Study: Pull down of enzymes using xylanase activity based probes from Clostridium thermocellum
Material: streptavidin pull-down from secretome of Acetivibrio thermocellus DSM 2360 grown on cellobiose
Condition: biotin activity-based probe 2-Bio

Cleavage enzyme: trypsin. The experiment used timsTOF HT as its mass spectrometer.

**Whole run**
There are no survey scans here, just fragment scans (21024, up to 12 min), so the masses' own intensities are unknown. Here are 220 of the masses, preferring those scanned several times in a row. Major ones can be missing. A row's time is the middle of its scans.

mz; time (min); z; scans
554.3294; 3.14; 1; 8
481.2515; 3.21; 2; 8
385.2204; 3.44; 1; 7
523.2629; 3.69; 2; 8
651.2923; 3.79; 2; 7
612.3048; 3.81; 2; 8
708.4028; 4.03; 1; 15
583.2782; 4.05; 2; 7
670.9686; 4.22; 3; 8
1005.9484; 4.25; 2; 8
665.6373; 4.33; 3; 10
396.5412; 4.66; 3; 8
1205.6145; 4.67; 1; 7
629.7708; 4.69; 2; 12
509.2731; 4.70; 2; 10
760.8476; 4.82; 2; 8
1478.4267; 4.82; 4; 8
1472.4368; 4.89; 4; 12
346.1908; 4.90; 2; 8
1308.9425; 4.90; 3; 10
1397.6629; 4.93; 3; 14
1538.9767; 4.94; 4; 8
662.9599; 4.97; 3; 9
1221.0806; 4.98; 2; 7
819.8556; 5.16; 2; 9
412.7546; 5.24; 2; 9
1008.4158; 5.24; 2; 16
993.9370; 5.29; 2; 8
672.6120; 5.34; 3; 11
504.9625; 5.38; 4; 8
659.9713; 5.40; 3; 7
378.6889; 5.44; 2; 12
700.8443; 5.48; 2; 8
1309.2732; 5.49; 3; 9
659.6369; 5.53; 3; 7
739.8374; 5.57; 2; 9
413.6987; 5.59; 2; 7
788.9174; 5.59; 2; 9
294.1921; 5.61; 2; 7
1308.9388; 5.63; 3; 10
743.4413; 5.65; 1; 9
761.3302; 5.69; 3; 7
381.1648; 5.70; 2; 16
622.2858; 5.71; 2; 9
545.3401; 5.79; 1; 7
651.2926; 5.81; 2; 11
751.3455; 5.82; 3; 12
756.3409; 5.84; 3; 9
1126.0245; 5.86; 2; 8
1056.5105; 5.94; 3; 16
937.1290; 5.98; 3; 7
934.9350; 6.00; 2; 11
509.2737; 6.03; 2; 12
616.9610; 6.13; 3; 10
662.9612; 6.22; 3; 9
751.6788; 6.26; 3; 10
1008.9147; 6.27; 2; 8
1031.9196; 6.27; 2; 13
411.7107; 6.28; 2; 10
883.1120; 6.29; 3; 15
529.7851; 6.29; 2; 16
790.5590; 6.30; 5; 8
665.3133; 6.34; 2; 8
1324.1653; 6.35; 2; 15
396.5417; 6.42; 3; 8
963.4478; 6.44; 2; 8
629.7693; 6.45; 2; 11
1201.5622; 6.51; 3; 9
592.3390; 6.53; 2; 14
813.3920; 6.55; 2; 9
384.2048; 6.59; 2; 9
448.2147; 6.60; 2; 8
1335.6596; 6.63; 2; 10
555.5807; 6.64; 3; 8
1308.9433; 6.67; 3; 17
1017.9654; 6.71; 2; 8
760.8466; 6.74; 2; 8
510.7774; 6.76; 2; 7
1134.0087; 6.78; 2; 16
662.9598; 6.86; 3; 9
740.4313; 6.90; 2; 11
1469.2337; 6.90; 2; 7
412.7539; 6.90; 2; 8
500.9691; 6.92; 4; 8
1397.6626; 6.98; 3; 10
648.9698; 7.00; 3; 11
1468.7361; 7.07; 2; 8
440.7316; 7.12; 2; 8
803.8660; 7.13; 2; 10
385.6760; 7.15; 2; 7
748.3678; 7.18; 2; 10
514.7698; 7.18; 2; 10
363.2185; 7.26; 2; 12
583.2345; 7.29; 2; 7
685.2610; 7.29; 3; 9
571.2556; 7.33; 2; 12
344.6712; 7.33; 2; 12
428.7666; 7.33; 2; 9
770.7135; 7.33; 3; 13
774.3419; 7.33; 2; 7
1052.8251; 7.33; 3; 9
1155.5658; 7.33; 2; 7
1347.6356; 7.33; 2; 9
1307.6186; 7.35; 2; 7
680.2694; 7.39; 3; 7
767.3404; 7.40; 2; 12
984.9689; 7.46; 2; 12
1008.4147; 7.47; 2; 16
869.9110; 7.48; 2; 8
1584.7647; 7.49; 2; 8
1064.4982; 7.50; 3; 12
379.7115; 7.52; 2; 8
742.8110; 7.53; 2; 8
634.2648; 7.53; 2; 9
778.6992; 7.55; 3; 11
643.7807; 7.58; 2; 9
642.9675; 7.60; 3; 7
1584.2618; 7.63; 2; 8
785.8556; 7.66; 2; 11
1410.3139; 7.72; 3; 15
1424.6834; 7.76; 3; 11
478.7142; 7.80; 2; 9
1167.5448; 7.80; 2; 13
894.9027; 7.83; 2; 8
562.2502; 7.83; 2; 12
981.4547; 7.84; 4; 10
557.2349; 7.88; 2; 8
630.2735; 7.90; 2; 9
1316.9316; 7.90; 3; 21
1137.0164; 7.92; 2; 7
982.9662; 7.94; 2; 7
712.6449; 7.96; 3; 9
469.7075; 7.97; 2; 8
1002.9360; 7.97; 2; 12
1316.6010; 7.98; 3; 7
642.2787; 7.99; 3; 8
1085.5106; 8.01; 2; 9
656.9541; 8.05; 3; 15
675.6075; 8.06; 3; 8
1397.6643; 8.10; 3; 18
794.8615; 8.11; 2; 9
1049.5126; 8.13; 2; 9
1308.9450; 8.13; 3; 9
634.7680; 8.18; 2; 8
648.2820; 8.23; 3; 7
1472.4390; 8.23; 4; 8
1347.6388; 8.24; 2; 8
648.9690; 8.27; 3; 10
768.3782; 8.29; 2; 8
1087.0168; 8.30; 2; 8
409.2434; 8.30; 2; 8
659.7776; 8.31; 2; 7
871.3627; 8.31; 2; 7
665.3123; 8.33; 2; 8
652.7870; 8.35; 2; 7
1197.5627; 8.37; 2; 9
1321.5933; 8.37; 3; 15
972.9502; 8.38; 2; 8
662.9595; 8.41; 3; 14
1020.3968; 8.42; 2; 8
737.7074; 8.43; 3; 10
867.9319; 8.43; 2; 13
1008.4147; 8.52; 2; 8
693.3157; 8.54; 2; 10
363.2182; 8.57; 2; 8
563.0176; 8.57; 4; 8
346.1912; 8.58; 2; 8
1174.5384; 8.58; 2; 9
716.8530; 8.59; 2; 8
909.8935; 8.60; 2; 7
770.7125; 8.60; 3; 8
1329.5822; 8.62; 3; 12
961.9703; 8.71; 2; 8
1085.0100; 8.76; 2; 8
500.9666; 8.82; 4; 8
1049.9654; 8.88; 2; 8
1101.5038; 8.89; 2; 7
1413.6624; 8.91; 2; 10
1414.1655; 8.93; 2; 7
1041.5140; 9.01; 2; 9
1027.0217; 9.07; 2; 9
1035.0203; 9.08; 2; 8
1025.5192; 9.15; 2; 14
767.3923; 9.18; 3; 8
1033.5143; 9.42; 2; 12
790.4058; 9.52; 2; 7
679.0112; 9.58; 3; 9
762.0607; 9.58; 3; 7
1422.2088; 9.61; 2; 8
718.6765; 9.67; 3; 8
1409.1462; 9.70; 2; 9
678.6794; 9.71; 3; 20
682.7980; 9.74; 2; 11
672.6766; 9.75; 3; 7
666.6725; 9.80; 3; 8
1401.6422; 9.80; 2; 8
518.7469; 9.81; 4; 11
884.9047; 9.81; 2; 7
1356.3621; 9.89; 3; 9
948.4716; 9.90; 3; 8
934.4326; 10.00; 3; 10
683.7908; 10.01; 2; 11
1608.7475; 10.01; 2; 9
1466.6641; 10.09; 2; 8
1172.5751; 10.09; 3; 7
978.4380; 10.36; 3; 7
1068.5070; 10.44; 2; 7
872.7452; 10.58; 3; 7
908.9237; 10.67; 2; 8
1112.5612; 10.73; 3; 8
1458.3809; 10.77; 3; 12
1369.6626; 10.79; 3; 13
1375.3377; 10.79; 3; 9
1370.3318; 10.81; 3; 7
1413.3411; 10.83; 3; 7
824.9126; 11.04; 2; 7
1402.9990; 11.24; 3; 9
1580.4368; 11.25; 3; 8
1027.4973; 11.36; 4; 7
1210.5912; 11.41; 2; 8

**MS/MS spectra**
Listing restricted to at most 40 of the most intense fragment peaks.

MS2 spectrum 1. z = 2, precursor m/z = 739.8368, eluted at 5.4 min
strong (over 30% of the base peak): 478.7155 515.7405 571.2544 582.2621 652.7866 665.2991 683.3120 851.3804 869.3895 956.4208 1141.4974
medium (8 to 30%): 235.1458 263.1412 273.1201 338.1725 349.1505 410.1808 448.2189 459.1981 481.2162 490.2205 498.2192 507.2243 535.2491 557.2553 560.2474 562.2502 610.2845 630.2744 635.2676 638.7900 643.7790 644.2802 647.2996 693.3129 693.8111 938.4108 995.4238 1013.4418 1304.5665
Annotation:
235.15  internal YV-CO
263.14  internal YV
273.12  internal SGQ
338.17  y3
349.15  internal GQY
410.18  b4
448.22  y4-H2O
459.20  internal WSGQ
478.72  b9++
481.22  b5
498.22  b10-H2O++
507.22  b10++
562.25  b11-H2O++
571.25  b11++
582.26  b6
610.28  y6
638.79  y12-NH3++
643.78  b12-H2O++
644.28  b12-NH3++
647.30  y12++
652.79  b12++
665.30  b7-H2O
683.31  b7
693.31  b13-H2O++
693.81  b13-NH3++
851.38  b8-H2O
869.39  b8
938.41  b9-H2O
956.42  b9
995.42  b10-H2O
1013.44  b10
1141.50  b11
1304.57  b12
Top candidate: NAHSATTWSGQYVG
Confidence: 0.99
Protein: Streptavidin (P22629, Streptomyces avidinii), a common contaminant

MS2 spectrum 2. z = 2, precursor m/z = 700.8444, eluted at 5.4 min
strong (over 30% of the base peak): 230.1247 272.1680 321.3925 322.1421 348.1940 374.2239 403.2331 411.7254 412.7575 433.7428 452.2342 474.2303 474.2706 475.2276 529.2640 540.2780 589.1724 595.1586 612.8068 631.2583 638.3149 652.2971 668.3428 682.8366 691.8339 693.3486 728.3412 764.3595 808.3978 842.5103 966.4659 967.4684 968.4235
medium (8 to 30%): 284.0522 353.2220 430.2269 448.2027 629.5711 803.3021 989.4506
Annotation:
322.14  b3
348.19  internal AYL
403.23  y4
474.23  b5-H2O
474.27  y5
475.23  y10-NH3++
540.28  y11++
612.81  y12-H2O++
691.83  parent-H2O++
764.36  b8
808.40  y8
966.47  y10
Top candidate: SAYLGTGNYAAGQK
Confidence: 0.90
Protein: Periplasmic binding protein/LacI transcriptional regulator (Cthe_0393, A3DCF2)

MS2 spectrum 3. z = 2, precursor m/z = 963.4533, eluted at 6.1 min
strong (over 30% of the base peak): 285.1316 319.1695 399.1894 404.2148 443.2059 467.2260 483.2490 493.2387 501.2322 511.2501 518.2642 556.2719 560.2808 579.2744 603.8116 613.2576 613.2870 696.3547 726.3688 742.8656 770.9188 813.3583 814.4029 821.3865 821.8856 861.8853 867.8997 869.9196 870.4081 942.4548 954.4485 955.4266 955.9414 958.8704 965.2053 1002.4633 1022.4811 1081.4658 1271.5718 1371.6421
Annotation:
404.21  y4
501.23  y5-NH3
518.26  y5
556.27  b6
861.89  b16++
954.45  parent-H2O++
1002.46  y9-NH3
1271.57  y11
Top candidate: GQDAAIVDHDWTVNEAGK
Confidence: 0.90
Protein: Beta-xylanase (Cthe_2590, A3DIL1)

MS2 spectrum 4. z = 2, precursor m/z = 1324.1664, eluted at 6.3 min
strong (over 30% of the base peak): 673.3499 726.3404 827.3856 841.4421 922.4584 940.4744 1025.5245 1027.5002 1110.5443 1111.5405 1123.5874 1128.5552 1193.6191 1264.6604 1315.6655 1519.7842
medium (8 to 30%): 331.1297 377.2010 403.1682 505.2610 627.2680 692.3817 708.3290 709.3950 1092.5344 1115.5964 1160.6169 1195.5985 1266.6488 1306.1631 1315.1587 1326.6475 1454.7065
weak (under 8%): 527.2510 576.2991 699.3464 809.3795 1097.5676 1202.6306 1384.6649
Annotation:
331.13  b4
377.20  y3
505.26  y4
576.30  y5
627.27  b7
673.35  y6
708.33  b8-H2O
726.34  b8
809.38  b9-H2O
827.39  b9
841.44  y8
922.46  b10-H2O
940.47  b10
1025.52  y10
1027.50  b11
1110.54  b12-H2O
1111.54  b12-NH3
1123.59  y23++
1128.56  b12
1193.62  y12
1202.63  y25++
1264.66  y13
1266.65  y27++
1315.16  parent-H2O++
1315.67  parent-NH3++
1454.71  b16
1519.78  y16
Top candidate: DGASAPQVTLSTPSAAPAPSPAPAQETK
Confidence: 0.99
Protein: Biotin/lipoyl attachment domain-containing protein (Cthe_0700, A3DDA6)

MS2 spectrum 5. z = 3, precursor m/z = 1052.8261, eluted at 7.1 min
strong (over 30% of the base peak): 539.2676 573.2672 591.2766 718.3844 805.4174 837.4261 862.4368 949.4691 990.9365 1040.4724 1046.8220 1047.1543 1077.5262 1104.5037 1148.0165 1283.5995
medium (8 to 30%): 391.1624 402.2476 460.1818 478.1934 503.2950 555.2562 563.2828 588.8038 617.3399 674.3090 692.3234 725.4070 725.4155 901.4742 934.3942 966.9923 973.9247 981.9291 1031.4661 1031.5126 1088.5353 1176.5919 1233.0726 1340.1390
Annotation:
391.16  b3
402.25  y3
460.18  b4-H2O
478.19  b4
503.30  y4
539.27  y10++
563.28  a5
573.27  b5-H2O
588.80  y11++
591.28  b5
617.34  y5
674.31  b6-H2O
692.32  b6
718.38  y6
805.42  y7
837.43  y16++
862.44  y8
901.47  y17++
934.39  b16++
949.47  y9
966.99  y18++
981.93  b17-H2O++
990.94  b17++
1031.47  b18-H2O++
1031.51  y19++
1040.47  b18++
1046.82  parent-H2O+++
1047.15  parent-NH3+++
1077.53  y10
1088.54  y20++
1104.50  b19++
1148.02  b20++
1176.59  y11
1233.07  y22++
1283.60  y23++
1340.14  y24++
Top candidate: EFNSITC(+57.02)ENEMKPDATLVQSGSTNTNIR
Confidence: 0.99
Protein: Beta-xylanase (Cthe_0912, A3DDW7)

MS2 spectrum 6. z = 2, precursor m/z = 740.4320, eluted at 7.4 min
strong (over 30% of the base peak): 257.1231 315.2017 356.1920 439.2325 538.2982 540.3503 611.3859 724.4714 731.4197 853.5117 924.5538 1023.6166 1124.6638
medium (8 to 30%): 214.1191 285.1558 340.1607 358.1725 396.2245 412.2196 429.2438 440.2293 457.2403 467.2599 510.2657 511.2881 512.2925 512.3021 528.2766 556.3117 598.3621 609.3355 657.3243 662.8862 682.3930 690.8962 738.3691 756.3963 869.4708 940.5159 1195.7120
Annotation:
214.12  b3
257.12  internal GGAA
285.16  b4
315.20  y3
356.19  b5
429.24  a6
439.23  b6-H2O
457.24  b6
538.30  b7-H2O
540.35  y5
556.31  b7
598.36  y12++
609.34  b8-H2O
611.39  y6
682.39  y15-NH3++
690.90  y15++
724.47  y7
731.42  parent-H2O++
738.37  b9-H2O
756.40  b9
853.51  y8
869.47  b10
924.55  y9
940.52  b11
1023.62  y10
1124.66  y11
1195.71  y12
Top candidate: VGGAATVAELAPKPAK
Confidence: 0.99
Protein: Beta-xylanase (Cthe_1838, A3DGI0)

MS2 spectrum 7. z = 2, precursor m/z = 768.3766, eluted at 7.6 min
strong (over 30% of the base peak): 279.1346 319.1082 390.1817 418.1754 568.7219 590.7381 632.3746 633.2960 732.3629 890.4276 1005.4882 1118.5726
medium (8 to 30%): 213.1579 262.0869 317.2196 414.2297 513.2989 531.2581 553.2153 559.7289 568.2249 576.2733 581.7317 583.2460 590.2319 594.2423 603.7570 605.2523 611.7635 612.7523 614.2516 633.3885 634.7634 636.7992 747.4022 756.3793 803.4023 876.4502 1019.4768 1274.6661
Annotation:
262.09  b2
317.22  y3
319.11  b3
390.18  a4
418.18  b4
531.26  b5
632.37  y6
747.40  y7
876.45  y8
1005.49  y9
1118.57  y10
1274.67  y12
Top candidate: TC(+57.02)GVIEEDPAFGIK
Confidence: 0.99
Protein: Aldehyde-alcohol dehydrogenase (Cthe_0423, A3DCI2)

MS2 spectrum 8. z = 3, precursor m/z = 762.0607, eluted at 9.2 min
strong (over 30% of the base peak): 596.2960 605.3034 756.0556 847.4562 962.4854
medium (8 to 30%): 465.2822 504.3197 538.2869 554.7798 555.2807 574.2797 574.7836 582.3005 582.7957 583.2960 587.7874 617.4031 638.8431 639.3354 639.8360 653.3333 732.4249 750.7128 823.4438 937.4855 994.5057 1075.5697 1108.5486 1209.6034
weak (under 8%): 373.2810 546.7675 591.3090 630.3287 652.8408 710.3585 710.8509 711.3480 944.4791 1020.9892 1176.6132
Annotation:
373.28  y3
465.28  b4
504.32  y4
538.29  y9++
554.78  b10++
555.28  b10++ 13C
596.30  b11-H2O++
605.30  b11++
617.40  y5
652.84  b12-H2O++
653.33  b12-NH3++
710.36  b13-H2O++
710.85  b13-NH3++
711.35  b13-NH3++ 13C
732.42  y6
756.06  parent-H2O+++
823.44  b7
847.46  y7
937.49  b8
944.48  y8-H2O
962.49  y8
994.51  b9
1020.99  y18-NH3++
1075.57  y9
1108.55  b10
1176.61  y10
1209.60  b11
Top candidate: IITHPNFNGNTLDN(+0.98)DIMLIK
Confidence: 0.99
Protein: Trypsin (P00761, Sus scrofa), a common contaminant

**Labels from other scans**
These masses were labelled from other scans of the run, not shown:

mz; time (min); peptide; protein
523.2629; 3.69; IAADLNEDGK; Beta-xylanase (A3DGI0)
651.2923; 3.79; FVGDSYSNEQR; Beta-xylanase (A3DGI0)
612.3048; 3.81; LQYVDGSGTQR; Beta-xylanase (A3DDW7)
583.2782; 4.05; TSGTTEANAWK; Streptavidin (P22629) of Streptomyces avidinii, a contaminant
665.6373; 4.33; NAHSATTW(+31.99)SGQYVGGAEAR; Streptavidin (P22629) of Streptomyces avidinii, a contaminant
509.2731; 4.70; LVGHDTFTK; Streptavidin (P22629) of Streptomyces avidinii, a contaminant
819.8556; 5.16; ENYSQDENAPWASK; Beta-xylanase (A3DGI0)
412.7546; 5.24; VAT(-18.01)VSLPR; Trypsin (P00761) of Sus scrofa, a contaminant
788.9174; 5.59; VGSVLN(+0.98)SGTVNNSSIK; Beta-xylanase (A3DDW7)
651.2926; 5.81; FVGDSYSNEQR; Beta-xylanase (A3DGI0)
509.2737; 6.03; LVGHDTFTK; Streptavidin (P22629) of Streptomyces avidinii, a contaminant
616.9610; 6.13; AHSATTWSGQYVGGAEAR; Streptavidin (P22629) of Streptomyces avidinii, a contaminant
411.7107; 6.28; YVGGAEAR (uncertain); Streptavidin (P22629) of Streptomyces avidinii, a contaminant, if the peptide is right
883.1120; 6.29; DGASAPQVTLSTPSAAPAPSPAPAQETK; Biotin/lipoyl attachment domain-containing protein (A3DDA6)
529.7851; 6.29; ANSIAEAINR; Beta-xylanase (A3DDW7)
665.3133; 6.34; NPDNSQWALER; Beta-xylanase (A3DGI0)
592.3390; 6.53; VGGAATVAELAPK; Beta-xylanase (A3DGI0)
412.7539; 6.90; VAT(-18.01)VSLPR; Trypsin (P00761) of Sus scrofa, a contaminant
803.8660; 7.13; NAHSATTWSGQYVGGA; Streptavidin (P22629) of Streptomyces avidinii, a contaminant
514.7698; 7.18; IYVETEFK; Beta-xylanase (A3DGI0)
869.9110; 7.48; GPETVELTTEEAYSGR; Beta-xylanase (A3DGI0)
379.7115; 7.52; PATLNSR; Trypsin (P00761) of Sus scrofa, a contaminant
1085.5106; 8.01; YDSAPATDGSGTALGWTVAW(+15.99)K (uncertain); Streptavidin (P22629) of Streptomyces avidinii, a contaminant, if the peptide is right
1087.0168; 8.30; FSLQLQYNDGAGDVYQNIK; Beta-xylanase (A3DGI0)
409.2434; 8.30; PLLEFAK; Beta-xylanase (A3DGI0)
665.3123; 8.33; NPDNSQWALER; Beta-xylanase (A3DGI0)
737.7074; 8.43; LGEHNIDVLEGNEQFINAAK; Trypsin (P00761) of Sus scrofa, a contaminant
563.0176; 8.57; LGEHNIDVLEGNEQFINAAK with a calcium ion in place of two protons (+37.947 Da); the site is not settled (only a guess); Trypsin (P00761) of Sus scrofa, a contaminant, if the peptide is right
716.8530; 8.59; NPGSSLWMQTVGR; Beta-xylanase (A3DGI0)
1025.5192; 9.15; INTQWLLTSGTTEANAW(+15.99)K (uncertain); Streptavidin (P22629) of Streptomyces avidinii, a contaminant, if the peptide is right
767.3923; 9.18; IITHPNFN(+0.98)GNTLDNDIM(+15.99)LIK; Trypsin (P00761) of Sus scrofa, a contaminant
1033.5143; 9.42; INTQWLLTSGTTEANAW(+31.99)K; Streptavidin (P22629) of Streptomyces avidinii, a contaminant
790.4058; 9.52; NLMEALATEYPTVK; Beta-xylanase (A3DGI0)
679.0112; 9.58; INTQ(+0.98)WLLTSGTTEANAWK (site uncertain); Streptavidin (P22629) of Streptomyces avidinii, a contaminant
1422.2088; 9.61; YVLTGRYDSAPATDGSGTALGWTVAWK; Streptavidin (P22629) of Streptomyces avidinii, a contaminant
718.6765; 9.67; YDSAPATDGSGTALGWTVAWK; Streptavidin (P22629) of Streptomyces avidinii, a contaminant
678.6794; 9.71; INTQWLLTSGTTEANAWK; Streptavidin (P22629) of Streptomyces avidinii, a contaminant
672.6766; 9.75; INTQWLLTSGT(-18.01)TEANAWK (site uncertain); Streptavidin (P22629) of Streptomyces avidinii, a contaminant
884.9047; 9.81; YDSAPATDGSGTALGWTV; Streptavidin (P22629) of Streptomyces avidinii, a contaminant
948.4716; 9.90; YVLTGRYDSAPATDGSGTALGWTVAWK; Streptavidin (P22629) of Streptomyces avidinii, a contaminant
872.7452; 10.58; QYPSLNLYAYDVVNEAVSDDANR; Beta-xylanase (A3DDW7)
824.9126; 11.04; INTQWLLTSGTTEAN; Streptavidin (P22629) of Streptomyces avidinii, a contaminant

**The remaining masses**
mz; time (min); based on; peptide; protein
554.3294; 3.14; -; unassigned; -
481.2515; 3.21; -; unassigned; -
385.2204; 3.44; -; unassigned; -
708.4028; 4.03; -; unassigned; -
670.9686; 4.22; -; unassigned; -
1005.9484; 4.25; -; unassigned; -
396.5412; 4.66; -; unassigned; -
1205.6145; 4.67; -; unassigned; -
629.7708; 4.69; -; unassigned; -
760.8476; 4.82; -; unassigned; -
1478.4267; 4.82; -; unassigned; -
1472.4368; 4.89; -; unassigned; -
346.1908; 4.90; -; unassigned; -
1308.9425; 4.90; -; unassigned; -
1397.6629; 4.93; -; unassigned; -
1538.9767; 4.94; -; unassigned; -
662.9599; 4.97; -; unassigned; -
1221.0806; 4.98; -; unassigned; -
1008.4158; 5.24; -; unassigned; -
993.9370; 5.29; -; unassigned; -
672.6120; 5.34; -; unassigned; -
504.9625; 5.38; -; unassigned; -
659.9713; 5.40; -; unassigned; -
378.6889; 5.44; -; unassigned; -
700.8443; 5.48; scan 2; SAYLGTGNYAAGQK; Periplasmic binding protein/LacI transcriptional regulator (A3DCF2)
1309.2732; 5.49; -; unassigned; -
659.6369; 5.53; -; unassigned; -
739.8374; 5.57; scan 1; NAHSATTWSGQYVG; Streptavidin (P22629) of Streptomyces avidinii, a contaminant
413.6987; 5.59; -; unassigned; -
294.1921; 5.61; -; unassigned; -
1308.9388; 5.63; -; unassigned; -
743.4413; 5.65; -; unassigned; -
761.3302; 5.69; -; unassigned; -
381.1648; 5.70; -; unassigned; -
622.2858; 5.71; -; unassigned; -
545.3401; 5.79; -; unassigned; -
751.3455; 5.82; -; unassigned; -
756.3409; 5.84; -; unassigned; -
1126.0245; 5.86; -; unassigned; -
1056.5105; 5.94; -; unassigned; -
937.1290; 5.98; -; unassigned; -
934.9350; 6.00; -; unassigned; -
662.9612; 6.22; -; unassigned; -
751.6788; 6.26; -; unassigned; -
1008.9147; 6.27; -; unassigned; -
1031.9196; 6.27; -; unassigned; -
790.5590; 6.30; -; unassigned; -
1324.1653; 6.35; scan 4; DGASAPQVTLSTPSAAPAPSPAPAQETK; Biotin/lipoyl attachment domain-containing protein (A3DDA6)
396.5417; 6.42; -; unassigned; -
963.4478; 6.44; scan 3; GQDAAIVDHDWTVNEAGK; Beta-xylanase (A3DIL1)
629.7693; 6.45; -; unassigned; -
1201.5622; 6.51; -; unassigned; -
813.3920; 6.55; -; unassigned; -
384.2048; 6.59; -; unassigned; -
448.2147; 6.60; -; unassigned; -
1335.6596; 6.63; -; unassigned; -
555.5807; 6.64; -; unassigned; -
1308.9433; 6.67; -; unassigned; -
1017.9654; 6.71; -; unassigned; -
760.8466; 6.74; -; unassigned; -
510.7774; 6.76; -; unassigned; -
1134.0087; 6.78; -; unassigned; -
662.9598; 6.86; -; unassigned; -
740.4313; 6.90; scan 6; VGGAATVAELAPKPAK; Beta-xylanase (A3DGI0)
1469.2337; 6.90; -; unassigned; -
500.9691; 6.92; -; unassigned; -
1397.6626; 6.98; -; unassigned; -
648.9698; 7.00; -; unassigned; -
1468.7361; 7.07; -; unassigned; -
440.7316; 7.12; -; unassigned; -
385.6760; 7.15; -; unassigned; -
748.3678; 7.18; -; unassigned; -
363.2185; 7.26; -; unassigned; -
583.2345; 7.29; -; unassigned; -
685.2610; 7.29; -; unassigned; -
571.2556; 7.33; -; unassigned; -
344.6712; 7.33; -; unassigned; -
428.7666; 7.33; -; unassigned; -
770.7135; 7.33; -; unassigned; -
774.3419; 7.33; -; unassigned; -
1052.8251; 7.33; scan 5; EFNSITC(+57.02)ENEMKPDATLVQSGSTNTNIR; Beta-xylanase (A3DDW7)
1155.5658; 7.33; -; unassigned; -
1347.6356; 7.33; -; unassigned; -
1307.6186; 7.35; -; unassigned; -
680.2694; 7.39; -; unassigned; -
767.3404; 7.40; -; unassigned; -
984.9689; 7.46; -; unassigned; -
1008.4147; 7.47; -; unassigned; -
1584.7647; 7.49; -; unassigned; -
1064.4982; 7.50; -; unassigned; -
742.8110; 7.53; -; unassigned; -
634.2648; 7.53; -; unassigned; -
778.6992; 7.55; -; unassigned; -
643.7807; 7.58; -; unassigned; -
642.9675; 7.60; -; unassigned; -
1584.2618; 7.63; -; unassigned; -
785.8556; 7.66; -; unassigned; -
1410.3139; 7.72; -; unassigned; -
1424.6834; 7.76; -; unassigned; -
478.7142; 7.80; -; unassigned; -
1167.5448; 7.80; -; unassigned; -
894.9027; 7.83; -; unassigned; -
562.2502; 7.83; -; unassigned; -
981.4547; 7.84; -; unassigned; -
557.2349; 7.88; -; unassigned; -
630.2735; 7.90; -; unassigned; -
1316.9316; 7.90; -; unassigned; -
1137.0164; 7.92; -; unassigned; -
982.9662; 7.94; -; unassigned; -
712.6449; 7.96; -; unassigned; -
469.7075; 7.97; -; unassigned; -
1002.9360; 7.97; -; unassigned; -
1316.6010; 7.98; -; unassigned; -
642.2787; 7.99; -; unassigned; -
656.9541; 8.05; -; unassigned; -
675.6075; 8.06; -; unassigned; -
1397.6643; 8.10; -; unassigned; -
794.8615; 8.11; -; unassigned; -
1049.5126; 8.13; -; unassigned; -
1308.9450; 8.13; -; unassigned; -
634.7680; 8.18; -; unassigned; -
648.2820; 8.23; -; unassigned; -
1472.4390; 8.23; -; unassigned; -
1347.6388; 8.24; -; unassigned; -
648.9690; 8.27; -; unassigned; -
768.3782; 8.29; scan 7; TC(+57.02)GVIEEDPAFGIK; Aldehyde-alcohol dehydrogenase (A3DCI2)
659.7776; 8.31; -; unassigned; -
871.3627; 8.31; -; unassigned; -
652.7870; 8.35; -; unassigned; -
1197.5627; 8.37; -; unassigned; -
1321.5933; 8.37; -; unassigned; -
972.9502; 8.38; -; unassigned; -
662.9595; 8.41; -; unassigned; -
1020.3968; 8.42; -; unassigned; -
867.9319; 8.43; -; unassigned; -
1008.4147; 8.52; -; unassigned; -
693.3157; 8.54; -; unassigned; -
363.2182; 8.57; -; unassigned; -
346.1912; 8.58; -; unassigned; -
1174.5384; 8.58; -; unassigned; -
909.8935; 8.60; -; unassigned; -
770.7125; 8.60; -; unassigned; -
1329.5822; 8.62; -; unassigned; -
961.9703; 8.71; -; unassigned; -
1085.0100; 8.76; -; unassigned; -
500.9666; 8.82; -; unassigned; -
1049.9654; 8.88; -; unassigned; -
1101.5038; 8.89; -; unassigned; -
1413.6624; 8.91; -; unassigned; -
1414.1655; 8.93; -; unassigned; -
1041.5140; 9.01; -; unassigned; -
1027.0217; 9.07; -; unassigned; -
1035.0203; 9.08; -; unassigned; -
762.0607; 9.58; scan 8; IITHPNFNGNTLDN(+0.98)DIMLIK; Trypsin (P00761) of Sus scrofa, a contaminant
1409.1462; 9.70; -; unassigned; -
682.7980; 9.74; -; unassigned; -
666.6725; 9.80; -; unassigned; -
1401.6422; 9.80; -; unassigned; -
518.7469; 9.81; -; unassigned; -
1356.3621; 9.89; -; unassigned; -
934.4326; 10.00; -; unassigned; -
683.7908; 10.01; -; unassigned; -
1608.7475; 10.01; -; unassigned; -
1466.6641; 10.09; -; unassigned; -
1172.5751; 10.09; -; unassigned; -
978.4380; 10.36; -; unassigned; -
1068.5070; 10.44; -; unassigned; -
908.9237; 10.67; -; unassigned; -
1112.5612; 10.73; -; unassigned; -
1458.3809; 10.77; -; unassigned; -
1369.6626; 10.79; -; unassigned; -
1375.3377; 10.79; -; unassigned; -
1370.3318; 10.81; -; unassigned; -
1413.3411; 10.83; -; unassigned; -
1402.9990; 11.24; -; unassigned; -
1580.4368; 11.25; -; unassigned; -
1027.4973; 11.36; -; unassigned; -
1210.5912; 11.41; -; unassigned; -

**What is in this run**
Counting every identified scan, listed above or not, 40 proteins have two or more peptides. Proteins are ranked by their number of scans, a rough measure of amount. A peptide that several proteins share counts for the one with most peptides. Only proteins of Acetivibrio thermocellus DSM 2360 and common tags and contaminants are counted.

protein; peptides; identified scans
Streptavidin (P22629, Streptomyces avidinii), a common contaminant; 67; 1069
Beta-xylanase (Cthe_1838, A3DGI0); 56; 375
Beta-xylanase (Cthe_0912, A3DDW7); 66; 334
Endo-1,4-beta-xylanase Z (xynZ, P10478); 57; 255
Trypsin (P00761, Sus scrofa), a common contaminant; 34; 207
Biotin/lipoyl attachment domain-containing protein (Cthe_0700, A3DDA6); 15; 69
Extracellular solute-binding protein family 1 (Cthe_1020, A3DE73); 24; 67
Periplasmic binding protein/LacI transcriptional regulator (Cthe_0393, A3DCF2); 15; 65
Keratin, type II cytoskeletal 1 (KRT1, P04264, Homo sapiens), a common contaminant; 25; 50
Keratin, type I cytoskeletal 9 (KRT9, P35527, Homo sapiens), a common contaminant; 14; 35
Aldehyde-alcohol dehydrogenase (Cthe_0423, A3DCI2); 17; 22
Beta-xylanase (Cthe_2590, A3DIL1); 16; 21
Keratin, type I cytoskeletal 10 (KRT10, P13645, Homo sapiens), a common contaminant; 10; 18
Alcohol dehydrogenase GroES domain protein (Cthe_0388, A3DCE7); 9; 17
Lipoprotein (Cthe_1555, A3DFQ2); 8; 16
Ig domain protein (Cthe_2348, A3DHX1); 12; 13
Keratin, type II cytoskeletal 2 epidermal (KRT2, P35908, Homo sapiens), a common contaminant; 10; 11
Iron-containing alcohol dehydrogenase (Cthe_0394, A3DCF3); 6; 10
Fructose-bisphosphate aldolase (Cthe_0349, A3DCA8); 7; 9
Carbohydrate-binding CenC domain protein (Cthe_2805, A3DJ75); 8; 8
Copper amine oxidase-like domain-containing protein (Cthe_1912, A3DGQ2); 5; 8
Glyceraldehyde-3-phosphate dehydrogenase (Cthe_0137, A3DBP9); 4; 8
Phosphoenolpyruvate carboxykinase [GTP] (pckG, A3DJE3); 6; 7
Flotillin-like protein FloA (floA, A3DDR3); 4; 7
Endoglucanase C (celC, A3DJ77); 6; 6
Carbohydrate binding family 6 (Cthe_3012, A3DJS9); 5; 5
PpiC-type peptidyl-prolyl cis-trans isomerase (Cthe_0555, A3DCW2); 5; 5
Triosephosphate isomerase (tpiA, A3DBQ1); 4; 5
Elongation factor Tu (tuf, A3DJ00); 4; 5
Alkyl hydroperoxide reductase C (Cthe_1965, A3DGV4); 4; 5
Hydrogenase, Fe-only (Cthe_0430, A3DCI9); 3; 5
Dockerin type 1 (Cthe_2038, A3DH18); 2; 5
NADH dehydrogenase (Quinone) (Cthe_0429, A3DCI8); 3; 3
Pyrophosphate--fructose 6-phosphate 1-phosphotransferase (pfp, A3DCA6); 3; 3
Endoglucanase A (celA, A3DC29); 2; 2
endo-1,4-beta-xylanase (Cthe_2972, A3DJP0); 2; 2
Protein translocase subunit SecD (secD, A3DDV9); 2; 2
Aminoglycoside phosphotransferase (Cthe_0424, A3DCI3); 2; 2
Uncharacterized protein (Cthe_2806, A3DJ76); 2; 2
Lipoprotein (Cthe_1828, A3DGH0); 2; 2